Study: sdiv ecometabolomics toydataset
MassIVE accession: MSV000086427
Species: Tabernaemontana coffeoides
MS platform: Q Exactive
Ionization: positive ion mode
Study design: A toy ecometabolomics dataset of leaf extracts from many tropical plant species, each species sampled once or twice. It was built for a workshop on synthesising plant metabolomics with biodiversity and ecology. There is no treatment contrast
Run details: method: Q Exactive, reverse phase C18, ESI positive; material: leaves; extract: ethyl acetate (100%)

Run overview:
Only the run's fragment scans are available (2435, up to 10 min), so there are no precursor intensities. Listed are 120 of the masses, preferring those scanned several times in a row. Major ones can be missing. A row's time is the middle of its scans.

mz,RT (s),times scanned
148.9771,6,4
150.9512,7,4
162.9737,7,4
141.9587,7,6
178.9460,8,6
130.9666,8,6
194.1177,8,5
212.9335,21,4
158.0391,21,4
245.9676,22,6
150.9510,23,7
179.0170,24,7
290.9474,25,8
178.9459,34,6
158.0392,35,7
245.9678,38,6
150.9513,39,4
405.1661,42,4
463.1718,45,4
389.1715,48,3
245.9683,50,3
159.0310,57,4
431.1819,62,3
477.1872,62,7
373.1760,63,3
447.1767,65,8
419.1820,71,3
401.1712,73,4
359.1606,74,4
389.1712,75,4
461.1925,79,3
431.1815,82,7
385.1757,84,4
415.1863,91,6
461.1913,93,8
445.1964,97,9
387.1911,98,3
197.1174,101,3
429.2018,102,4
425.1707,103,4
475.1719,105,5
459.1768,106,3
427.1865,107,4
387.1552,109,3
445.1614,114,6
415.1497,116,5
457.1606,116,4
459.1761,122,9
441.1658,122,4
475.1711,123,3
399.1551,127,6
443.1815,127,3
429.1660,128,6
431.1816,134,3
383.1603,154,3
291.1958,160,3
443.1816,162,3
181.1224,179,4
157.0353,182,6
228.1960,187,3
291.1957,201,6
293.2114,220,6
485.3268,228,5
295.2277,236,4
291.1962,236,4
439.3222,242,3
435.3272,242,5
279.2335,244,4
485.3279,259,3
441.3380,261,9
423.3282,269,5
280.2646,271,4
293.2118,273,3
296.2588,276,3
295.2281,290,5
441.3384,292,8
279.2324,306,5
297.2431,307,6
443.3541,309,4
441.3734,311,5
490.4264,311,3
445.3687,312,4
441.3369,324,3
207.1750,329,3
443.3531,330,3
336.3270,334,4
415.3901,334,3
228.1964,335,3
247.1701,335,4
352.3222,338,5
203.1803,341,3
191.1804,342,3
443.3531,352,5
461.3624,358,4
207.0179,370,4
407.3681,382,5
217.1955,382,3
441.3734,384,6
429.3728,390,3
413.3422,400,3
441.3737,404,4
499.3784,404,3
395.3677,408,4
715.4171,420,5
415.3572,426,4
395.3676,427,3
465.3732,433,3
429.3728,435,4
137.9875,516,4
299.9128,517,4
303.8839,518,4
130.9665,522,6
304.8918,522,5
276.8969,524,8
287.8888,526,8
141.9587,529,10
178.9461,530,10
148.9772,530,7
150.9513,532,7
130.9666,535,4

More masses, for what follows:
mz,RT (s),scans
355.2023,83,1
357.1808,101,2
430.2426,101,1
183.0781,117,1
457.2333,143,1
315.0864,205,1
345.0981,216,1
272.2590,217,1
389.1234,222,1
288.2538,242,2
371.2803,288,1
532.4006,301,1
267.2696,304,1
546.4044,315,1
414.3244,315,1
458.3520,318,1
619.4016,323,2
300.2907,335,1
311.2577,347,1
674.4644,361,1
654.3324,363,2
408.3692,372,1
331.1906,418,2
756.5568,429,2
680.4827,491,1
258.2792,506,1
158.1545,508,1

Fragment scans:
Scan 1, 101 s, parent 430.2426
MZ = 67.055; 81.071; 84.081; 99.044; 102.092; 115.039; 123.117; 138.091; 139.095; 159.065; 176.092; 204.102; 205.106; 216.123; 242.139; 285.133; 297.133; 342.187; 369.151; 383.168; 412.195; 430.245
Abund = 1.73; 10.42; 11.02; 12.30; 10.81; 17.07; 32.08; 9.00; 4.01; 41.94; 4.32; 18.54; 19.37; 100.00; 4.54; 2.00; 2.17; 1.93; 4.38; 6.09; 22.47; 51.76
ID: Fragments: 216.123 C10H18NO4+, 159.065 C7H11O4+. Likely COC(=O)CCC(=O)OCCN1C(C)(C)CC(OC(=O)CCC(=O)OC)CC1(C)C (C21H35NO8, [M+H]+). (p = 0.75).
Ranked candidates for C21H35NO8 [M+H]+:
COC(=O)CCC(=O)OCCN1C(C)(C)CC(OC(=O)CCC(=O)OC)CC1(C)C, p=75%
other, p=25%

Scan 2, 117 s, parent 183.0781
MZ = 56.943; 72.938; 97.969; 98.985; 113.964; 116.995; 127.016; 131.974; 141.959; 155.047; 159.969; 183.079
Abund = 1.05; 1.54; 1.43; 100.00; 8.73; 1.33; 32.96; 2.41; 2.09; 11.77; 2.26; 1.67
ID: C6H15O4P, seen as [M+H]+; assigned to Triethyl phosphate, CCOP(=O)(OCC)OCC. (p = 0.97).
Ranked candidates for C6H15O4P [M+H]+:
Triethyl phosphate, CCOP(=O)(OCC)OCC, p=97%
other, p=3%

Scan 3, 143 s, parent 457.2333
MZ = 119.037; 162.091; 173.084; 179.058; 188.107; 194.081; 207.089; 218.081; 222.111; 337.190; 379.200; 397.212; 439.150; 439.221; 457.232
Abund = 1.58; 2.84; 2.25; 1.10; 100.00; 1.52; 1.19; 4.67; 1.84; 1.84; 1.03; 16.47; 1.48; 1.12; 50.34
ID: Peaks explained: 397.212 C23H29N2O4+, 194.081 C10H12NO3+, 188.107 C12H14NO+, 162.091 C10H12NO+. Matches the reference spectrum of Vindoline. Formula C25H32N2O6, ion [M+H]+, structure CCC12C=CCN3CCC4(c5ccc(OC)cc5N(C)C4C(O)(C(=O)OC)C1OC(C)=O)C32.

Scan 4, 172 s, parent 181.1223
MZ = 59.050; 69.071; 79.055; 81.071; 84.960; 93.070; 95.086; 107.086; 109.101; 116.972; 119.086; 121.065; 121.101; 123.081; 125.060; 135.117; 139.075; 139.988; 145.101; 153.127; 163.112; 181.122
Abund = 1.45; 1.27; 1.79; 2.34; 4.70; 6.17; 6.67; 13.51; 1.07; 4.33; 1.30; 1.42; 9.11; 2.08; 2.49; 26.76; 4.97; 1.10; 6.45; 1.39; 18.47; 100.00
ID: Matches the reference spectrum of Dihydroactinidiolide. Formula C11H16O2, ion [M+H]+, structure CC1(C)CCCC2(C)OC(=O)C=C12.

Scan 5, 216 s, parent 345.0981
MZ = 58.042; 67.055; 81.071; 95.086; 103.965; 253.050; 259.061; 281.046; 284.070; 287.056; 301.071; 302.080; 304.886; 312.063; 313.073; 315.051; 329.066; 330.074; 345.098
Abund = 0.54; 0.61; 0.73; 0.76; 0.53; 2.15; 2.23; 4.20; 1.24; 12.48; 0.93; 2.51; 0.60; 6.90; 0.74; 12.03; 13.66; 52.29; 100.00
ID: C18H16O7, seen as [M+H]+. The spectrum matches santin, COc1ccc(-c2oc3cc(O)c(OC)c(O)c3c(=O)c2OC)cc1 (MSI level 2). Ambiguous: Penduletin (COc1cc2oc(-c3ccc(O)cc3)c(OC)c(=O)c2c(O)c1OC) fits too.

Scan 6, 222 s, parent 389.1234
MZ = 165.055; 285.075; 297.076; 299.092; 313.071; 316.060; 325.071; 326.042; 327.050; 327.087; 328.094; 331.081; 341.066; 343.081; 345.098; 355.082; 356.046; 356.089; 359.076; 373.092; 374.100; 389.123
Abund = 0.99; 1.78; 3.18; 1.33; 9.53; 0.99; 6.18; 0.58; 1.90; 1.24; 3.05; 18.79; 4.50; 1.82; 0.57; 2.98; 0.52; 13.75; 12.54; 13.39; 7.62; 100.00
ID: Assigned product ions: 373.092 C19H17O8+, 331.081 C17H15O7+. Neutral formula C20H20O8 ([M+H]+); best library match Artemetin, SMILES COc1ccc(-c2oc3cc(OC)c(OC)c(O)c3c(=O)c2OC)cc1OC.

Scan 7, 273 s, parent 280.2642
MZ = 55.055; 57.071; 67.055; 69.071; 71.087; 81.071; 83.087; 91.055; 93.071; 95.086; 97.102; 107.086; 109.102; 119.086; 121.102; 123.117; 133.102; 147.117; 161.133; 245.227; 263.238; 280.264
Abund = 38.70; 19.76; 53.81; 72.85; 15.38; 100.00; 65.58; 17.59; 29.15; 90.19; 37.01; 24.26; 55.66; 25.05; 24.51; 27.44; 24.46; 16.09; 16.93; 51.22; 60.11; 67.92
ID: Fragments: 95.086 C7H11+, 81.071 C6H9+. Tentatively the lipid FA 18:2 amide (C18H33NO, [M+H]+). (p = 0.60)

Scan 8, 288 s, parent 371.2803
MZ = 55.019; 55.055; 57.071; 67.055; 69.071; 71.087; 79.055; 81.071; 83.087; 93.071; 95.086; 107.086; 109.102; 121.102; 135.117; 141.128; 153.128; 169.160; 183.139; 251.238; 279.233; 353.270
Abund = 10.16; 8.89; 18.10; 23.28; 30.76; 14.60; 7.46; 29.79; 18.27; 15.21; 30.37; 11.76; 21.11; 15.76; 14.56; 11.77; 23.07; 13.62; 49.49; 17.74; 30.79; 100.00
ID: Tentatively the lipid MG 18:2;O (C21H38O5, [M+H]+). (p = 0.63)

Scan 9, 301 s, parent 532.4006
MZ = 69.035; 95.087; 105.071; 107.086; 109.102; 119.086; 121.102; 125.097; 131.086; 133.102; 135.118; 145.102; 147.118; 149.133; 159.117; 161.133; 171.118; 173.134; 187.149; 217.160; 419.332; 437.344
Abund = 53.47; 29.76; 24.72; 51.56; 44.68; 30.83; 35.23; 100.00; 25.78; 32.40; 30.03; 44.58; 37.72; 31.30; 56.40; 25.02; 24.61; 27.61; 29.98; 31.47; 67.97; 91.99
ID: Assigned ions: 437.344 C30H45O2+, 419.332 C30H43O+, 159.117 C12H15+, 125.097 C8H13O+, 107.086 C8H11+, 69.035 C4H5O+. [M+NH4]+ of C32H50O5; a weak lead is Alisol B 23-acetate, CC(=O)OC(CC(C)C1=C2CC(O)C3C4(C)CCC(=O)C(C)(C)C4CCC3(C)C2(C)CC1)C1OC1(C)C or something close to it. (p = 0.56).
Ranked candidates for C32H50O5 [M+NH4]+:
Alisol B 23-acetate, CC(=O)OC(CC(C)C1=C2CC(O)C3C4(C)CCC(=O)C(C)(C)C4CCC3(C)C2(C)CC1)C1OC1(C)C, p=48%
other, p=52%

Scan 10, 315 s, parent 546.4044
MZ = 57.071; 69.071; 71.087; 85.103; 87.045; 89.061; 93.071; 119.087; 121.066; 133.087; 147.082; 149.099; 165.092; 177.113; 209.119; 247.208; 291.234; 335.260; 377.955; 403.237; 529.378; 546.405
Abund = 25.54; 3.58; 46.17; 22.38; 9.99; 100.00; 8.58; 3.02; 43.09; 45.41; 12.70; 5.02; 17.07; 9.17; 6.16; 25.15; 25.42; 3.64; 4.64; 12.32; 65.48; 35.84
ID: [M+NH4]+ of C29H52O8; best candidate, uncertain: CCCCCCCCCc1ccc(OCCOCCOCCOCCOCCOCCOCCO)cc1. (p = 0.56).
Ranked candidates for C29H52O8 [M+NH4]+:
CCCCCCCCCc1ccc(OCCOCCOCCOCCOCCOCCOCCO)cc1, p=56%
CCCCCCC(C)(C)c1ccc(OCCOCCOCCOCCOCCOCCOCCO)cc1, p=9%
CCC(C)CCC(CC)c1ccc(OCCOCCOCCOCCOCCOCCOCCO)cc1, p=4%
other, p=31%

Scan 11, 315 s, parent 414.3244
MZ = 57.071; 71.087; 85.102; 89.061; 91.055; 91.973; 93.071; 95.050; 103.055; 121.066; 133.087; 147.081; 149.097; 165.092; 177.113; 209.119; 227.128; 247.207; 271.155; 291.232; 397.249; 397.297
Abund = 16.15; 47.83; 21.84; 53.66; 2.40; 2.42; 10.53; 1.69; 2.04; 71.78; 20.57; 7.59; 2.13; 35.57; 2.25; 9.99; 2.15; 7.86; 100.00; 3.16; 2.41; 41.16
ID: Assigned ions: 397.297 C23H41O5+, 271.155 C14H23O5+, 165.092 C10H13O2+, 121.066 C8H9O+, 85.102 C6H13+, 71.087 C5H11+. [M+NH4]+ of C23H40O5; a weak lead is nonoxynol 4, CCCCCCCCCc1ccc(OCCOCCOCCOCCO)cc1 or something close to it. (p = 0.51)

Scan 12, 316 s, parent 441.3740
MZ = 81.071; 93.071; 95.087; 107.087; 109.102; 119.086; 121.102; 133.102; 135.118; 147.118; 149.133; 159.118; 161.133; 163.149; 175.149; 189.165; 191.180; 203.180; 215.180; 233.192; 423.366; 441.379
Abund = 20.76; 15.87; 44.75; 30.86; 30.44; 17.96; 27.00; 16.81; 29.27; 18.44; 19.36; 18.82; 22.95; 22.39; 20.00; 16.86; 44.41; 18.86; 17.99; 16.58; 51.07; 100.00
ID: [M+H]+ of 22-Hydoxy-2-hopen-1-one (C30H48O2); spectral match. CC(C)(O)C1CCC2(C)C1CCC1(C)C2CCC2C3(C)C(=O)C=CC(C)(C)C3CCC21C

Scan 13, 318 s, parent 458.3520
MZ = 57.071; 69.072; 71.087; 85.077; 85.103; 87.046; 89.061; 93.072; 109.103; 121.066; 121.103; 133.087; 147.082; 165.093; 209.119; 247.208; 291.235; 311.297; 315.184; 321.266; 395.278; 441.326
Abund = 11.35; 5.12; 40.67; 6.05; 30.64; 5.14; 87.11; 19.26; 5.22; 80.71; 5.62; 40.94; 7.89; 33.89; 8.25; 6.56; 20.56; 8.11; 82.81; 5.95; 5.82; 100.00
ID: [M+NH4]+ of C25H44O6; a weak lead is CCCCCCC(C)(C)c1ccc(OCCOCCOCCOCCOCCO)cc1 or something close to it. (p = 0.52).
Ranked candidates for C25H44O6 [M+NH4]+:
CCCCCCC(C)(C)c1ccc(OCCOCCOCCOCCOCCO)cc1, p=40%
CCCCCCCCCc1ccc(OCCOCCOCCOCCOCCO)cc1, p=12%
CCC(C)CCC(CC)c1ccc(OCCOCCOCCOCCOCCO)cc1, p=3%
other, p=45%

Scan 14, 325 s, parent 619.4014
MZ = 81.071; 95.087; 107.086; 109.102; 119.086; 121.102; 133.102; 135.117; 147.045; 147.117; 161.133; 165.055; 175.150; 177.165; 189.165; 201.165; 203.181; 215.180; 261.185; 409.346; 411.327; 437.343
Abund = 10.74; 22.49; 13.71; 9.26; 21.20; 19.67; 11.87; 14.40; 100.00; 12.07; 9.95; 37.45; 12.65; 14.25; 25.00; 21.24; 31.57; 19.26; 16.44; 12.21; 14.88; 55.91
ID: [M+H]+ of C39H54O6; a weak lead is 3-O-cis-Coumaroylmaslinic acid, CC1(C)CCC2(C(=O)O)CCC3(C)C(=CCC4C5(C)CC(O)C(OC(=O)C=Cc6ccc(O)cc6)C(C)(C)C5CCC43C)C2C1 or something close to it. (p = 0.52).
Ranked candidates for C39H54O6 [M+H]+:
3-O-cis-Coumaroylmaslinic acid, CC1(C)CCC2(C(=O)O)CCC3(C)C(=CCC4C5(C)CC(O)C(OC(=O)C=Cc6ccc(O)cc6)C(C)(C)C5CCC43C)C2C1, p=17%
CC1CCC2(C(=O)O)CCC3(C)C(=CCC4C5(C)CC(O)C(OC(=O)C=Cc6ccc(O)cc6)C(C)(C)C5CCC43C)C2C1C, p=9%
other, p=74%

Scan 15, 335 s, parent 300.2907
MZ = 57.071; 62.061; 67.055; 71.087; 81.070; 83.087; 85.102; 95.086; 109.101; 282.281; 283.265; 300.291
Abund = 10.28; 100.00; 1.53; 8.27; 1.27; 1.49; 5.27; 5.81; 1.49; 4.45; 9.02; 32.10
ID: [M+H]+, C18H37NO2, CCCCCCCCCCCCCCCC(=O)NCCO, Palmitoylethanolamide [level 2] In shorthand, NAE 16:0. Chain isomers are possible.

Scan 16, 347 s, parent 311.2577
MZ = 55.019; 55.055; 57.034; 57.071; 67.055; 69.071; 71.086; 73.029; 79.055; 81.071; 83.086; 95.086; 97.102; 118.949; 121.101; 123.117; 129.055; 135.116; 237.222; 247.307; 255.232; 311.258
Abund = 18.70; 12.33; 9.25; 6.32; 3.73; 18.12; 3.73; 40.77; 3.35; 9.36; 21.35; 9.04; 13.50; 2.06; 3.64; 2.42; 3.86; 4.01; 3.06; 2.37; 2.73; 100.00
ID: Assigned product ions: 83.086 C6H11+, 73.029 C3H5O2+, 55.019 C3H3O+. Tentatively the lipid MG 16:1 (C19H36O4, [M+H-H2O]+). (p = 0.62)

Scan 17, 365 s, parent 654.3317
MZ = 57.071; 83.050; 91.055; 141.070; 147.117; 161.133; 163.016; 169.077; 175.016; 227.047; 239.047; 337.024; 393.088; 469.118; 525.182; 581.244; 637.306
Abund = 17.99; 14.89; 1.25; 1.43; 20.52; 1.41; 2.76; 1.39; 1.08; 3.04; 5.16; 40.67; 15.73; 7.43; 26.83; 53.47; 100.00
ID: [M+NH4]+ of C33H50O8P2; best candidate, uncertain: CC(C)(C)c1ccc(OP2(=O)OCC3(CO2)COP(=O)(Oc2ccc(C(C)(C)C)cc2C(C)(C)C)OC3)c(C(C)(C)C)c1. (p = 0.66).
Ranked candidates for C33H50O8P2 [M+NH4]+:
CC(C)(C)c1ccc(OP2(=O)OCC3(CO2)COP(=O)(Oc2ccc(C(C)(C)C)cc2C(C)(C)C)OC3)c(C(C)(C)C)c1, p=66%
other, p=34%

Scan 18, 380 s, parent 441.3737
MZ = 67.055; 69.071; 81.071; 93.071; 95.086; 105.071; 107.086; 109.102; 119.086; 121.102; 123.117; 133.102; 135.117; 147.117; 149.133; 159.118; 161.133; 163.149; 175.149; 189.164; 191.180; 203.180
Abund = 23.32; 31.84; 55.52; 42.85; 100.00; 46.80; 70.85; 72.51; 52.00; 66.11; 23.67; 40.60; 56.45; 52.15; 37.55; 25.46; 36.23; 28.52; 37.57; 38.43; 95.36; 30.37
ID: Assigned ions: 135.117 C10H15+, 109.102 C8H13+, 107.086 C8H11+, 95.086 C7H11+. Neutral formula C30H52O4 ([M+H-2H2O]+); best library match Protopanaxatriol, SMILES CC(C)=CCCC(C)(O)C1CCC2(C)C1C(O)CC1C3(C)CCC(O)C(C)(C)C3C(O)CC12C.

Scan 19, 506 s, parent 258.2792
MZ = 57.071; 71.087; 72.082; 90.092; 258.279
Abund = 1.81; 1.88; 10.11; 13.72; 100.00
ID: [M]+ of C16H36NO; a weak lead is dodecyl-(2-hydroxyethyl)-dimethylazanium, CCCCCCCCCCCC[N+](C)(C)CCO or something close to it. (p = 0.50).
Ranked candidates for C16H36NO [M]+:
dodecyl-(2-hydroxyethyl)-dimethylazanium, CCCCCCCCCCCC[N+](C)(C)CCO, p=39%
other, p=61%

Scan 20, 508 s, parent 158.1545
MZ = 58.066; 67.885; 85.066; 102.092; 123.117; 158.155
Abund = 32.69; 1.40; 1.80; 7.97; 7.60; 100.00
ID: Assigned ions: 123.117 C9H15+, 102.092 C5H12NO+, 85.066 C5H9O+, 58.066 C3H8N+. Likely 2,2,6,6-Tetramethyl-4-piperidinol, CC1(C)CC(O)CC(C)(C)N1 (C9H19NO, [M+H]+). (p = 0.77).
Ranked candidates for C9H19NO [M+H]+:
2,2,6,6-Tetramethyl-4-piperidinol, CC1(C)CC(O)CC(C)(C)N1, p=77%
other, p=23%

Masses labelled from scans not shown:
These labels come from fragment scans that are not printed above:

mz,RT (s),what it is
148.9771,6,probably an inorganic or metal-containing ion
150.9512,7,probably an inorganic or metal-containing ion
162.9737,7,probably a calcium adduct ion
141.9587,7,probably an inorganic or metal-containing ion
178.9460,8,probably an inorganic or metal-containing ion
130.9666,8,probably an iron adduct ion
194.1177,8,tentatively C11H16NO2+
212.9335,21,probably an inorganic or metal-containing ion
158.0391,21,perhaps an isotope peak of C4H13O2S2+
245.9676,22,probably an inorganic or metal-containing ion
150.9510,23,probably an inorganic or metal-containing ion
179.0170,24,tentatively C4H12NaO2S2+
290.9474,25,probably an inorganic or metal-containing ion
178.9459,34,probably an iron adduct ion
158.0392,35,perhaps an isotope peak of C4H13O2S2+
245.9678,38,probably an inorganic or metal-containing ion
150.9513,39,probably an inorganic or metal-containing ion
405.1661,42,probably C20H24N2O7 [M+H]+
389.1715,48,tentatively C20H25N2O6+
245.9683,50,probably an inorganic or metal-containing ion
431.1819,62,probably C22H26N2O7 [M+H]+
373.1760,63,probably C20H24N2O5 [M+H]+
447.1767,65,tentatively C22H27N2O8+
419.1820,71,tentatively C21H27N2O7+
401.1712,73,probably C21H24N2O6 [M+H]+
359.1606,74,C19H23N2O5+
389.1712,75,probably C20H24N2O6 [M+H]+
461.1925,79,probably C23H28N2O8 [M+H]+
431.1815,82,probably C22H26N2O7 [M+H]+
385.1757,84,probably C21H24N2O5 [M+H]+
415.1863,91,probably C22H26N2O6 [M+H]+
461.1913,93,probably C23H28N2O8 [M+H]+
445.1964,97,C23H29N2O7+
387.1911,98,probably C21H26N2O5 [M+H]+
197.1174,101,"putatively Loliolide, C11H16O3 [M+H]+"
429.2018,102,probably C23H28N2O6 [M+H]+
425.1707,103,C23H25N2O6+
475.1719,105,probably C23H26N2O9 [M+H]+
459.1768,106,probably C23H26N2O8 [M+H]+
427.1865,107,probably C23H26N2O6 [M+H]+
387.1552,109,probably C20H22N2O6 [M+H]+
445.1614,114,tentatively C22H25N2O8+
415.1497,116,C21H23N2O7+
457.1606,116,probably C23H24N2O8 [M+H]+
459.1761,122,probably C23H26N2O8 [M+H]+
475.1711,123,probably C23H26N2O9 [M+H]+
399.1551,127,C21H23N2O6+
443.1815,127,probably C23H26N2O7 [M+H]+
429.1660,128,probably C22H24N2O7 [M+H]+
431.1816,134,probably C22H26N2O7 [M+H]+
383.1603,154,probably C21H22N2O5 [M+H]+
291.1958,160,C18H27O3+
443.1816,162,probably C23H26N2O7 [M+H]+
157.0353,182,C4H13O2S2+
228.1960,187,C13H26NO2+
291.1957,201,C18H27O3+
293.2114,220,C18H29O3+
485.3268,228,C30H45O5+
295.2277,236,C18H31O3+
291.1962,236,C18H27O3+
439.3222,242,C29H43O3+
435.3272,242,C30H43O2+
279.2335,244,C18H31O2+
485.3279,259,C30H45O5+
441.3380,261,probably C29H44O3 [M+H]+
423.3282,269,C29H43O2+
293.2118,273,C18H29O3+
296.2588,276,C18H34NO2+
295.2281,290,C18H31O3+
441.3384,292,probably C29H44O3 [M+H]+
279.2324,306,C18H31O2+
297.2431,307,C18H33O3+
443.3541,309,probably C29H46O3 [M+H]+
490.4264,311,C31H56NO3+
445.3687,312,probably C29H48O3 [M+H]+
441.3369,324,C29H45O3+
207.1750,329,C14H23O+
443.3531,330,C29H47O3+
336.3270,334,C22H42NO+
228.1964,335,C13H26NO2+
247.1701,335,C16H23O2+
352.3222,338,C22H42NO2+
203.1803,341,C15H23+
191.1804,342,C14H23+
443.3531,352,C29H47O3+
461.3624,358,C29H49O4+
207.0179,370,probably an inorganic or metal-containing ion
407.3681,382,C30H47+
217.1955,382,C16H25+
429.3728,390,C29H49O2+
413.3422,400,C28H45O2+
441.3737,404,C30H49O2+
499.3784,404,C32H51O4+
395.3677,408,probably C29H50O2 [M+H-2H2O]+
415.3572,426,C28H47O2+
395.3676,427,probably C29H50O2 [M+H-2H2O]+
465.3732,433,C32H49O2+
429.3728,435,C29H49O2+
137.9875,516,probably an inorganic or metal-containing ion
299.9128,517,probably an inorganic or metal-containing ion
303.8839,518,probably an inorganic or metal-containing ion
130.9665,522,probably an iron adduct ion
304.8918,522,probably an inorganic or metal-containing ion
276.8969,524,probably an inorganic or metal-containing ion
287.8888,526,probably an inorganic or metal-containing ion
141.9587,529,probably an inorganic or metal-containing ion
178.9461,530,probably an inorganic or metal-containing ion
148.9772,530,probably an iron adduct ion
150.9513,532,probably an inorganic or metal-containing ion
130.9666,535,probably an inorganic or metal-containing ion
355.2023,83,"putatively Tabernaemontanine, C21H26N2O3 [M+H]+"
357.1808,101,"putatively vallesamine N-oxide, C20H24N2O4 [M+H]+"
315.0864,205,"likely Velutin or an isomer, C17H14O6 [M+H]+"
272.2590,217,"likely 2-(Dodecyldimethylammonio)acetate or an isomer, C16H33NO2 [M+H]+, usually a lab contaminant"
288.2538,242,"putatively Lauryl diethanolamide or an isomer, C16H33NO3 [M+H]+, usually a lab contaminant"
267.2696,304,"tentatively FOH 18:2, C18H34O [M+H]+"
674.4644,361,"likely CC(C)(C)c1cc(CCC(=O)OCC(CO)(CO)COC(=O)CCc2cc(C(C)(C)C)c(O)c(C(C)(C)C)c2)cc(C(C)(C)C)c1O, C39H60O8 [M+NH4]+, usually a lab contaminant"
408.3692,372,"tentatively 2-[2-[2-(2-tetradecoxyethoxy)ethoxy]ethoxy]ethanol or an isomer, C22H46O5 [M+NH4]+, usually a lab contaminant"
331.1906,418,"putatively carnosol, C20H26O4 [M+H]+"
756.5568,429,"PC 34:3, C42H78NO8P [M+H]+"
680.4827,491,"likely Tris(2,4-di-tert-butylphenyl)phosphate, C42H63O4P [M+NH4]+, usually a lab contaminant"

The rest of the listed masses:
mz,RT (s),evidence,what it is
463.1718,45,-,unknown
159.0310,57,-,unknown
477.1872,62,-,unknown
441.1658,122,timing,probably [M+H-H2O]+ of the molecule that gives 459.1761 (C23H26N2O8)
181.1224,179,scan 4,"putatively Dihydroactinidiolide, C11H16O2 [M+H]+"
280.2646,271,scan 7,"tentatively FA 18:2 amide, C18H33NO [M+H]+"
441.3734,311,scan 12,"putatively 22-Hydoxy-2-hopen-1-one, C30H48O2 [M+H]+"
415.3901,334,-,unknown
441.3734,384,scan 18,"putatively Protopanaxatriol, C30H52O4 [M+H-2H2O]+"
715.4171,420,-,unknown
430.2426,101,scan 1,"likely COC(=O)CCC(=O)OCCN1C(C)(C)CC(OC(=O)CCC(=O)OC)CC1(C)C, C21H35NO8 [M+H]+, usually a lab contaminant"
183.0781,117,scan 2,"Triethyl phosphate, C6H15O4P [M+H]+, usually a lab contaminant"
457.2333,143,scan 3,"putatively Vindoline, C25H32N2O6 [M+H]+"
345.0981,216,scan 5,"putatively santin or an isomer, C18H16O7 [M+H]+"
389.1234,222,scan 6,"putatively Artemetin, C20H20O8 [M+H]+"
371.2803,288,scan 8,"tentatively MG 18:2;O, C21H38O5 [M+H]+"
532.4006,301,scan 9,"tentatively Alisol B 23-acetate or an isomer, C32H50O5 [M+NH4]+"
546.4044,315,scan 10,"tentatively CCCCCCCCCc1ccc(OCCOCCOCCOCCOCCOCCOCCO)cc1, C29H52O8 [M+NH4]+, usually a lab contaminant"
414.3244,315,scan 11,"tentatively nonoxynol 4 or an isomer, C23H40O5 [M+NH4]+, usually a lab contaminant"
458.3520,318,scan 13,"tentatively CCCCCCC(C)(C)c1ccc(OCCOCCOCCOCCOCCO)cc1 or an isomer, C25H44O6 [M+NH4]+, usually a lab contaminant"
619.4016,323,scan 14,"tentatively 3-O-cis-Coumaroylmaslinic acid or an isomer, C39H54O6 [M+H]+"
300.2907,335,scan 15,"putatively Palmitoylethanolamide or an isomer, C18H37NO2 [M+H]+"
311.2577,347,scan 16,"tentatively MG 16:1, C19H36O4 [M+H-H2O]+"
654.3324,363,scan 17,"tentatively CC(C)(C)c1ccc(OP2(=O)OCC3(CO2)COP(=O)(Oc2ccc(C(C)(C)C)cc2C(C)(C)C)OC3)c(C(C)(C)C)c1, C33H50O8P2 [M+NH4]+, usually a lab contaminant"
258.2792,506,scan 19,"tentatively dodecyl-(2-hydroxyethyl)-dimethylazanium or an isomer, C16H36NO [M]+, usually a lab contaminant"
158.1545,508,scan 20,"likely 2,2,6,6-Tetramethyl-4-piperidinol, C9H19NO [M+H]+, usually a lab contaminant"

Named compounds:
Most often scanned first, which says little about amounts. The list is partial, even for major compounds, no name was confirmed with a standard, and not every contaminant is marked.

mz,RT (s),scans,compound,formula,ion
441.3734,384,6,putatively Protopanaxatriol,C30H52O4,[M+H-2H2O]+
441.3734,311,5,putatively 22-Hydoxy-2-hopen-1-one,C30H48O2,[M+H]+
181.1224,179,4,putatively Dihydroactinidiolide,C11H16O2,[M+H]+
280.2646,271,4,tentatively FA 18:2 amide,C18H33NO,[M+H]+
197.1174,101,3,putatively Loliolide,C11H16O3,[M+H]+
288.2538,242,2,"putatively Lauryl diethanolamide or an isomer, usually a lab contaminant",C16H33NO3,[M+H]+
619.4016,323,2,tentatively 3-O-cis-Coumaroylmaslinic acid or an isomer,C39H54O6,[M+H]+
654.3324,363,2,"tentatively CC(C)(C)c1ccc(OP2(=O)OCC3(CO2)COP(=O)(Oc2ccc(C(C)(C)C)cc2C(C)(C)C)OC3)c(C(C)(C)C)c1, usually a lab contaminant",C33H50O8P2,[M+NH4]+
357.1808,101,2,putatively vallesamine N-oxide,C20H24N2O4,[M+H]+
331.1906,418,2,putatively carnosol,C20H26O4,[M+H]+
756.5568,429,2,PC 34:3,C42H78NO8P,[M+H]+
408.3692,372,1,"tentatively 2-[2-[2-(2-tetradecoxyethoxy)ethoxy]ethoxy]ethanol or an isomer, usually a lab contaminant",C22H46O5,[M+NH4]+
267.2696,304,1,tentatively FOH 18:2,C18H34O,[M+H]+
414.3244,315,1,"tentatively nonoxynol 4 or an isomer, usually a lab contaminant",C23H40O5,[M+NH4]+
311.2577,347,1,tentatively MG 16:1,C19H36O4,[M+H-H2O]+
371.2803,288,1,tentatively MG 18:2;O,C21H38O5,[M+H]+
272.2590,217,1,"likely 2-(Dodecyldimethylammonio)acetate or an isomer, usually a lab contaminant",C16H33NO2,[M+H]+
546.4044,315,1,"tentatively CCCCCCCCCc1ccc(OCCOCCOCCOCCOCCOCCOCCO)cc1, usually a lab contaminant",C29H52O8,[M+NH4]+
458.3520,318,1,"tentatively CCCCCCC(C)(C)c1ccc(OCCOCCOCCOCCOCCO)cc1 or an isomer, usually a lab contaminant",C25H44O6,[M+NH4]+
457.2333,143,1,putatively Vindoline,C25H32N2O6,[M+H]+
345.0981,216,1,putatively santin or an isomer,C18H16O7,[M+H]+
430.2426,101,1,"likely COC(=O)CCC(=O)OCCN1C(C)(C)CC(OC(=O)CCC(=O)OC)CC1(C)C, usually a lab contaminant",C21H35NO8,[M+H]+
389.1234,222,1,putatively Artemetin,C20H20O8,[M+H]+
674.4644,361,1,"likely CC(C)(C)c1cc(CCC(=O)OCC(CO)(CO)COC(=O)CCc2cc(C(C)(C)C)c(O)c(C(C)(C)C)c2)cc(C(C)(C)C)c1O, usually a lab contaminant",C39H60O8,[M+NH4]+
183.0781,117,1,"Triethyl phosphate, usually a lab contaminant",C6H15O4P,[M+H]+
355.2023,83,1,putatively Tabernaemontanine,C21H26N2O3,[M+H]+
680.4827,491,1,"likely Tris(2,4-di-tert-butylphenyl)phosphate, usually a lab contaminant",C42H63O4P,[M+NH4]+
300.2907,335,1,putatively Palmitoylethanolamide or an isomer,C18H37NO2,[M+H]+
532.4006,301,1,tentatively Alisol B 23-acetate or an isomer,C32H50O5,[M+NH4]+
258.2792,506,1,"tentatively dodecyl-(2-hydroxyethyl)-dimethylazanium or an isomer, usually a lab contaminant",C16H36NO,[M]+
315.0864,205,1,likely Velutin or an isomer,C17H14O6,[M+H]+
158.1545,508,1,"likely 2,2,6,6-Tetramethyl-4-piperidinol, usually a lab contaminant",C9H19NO,[M+H]+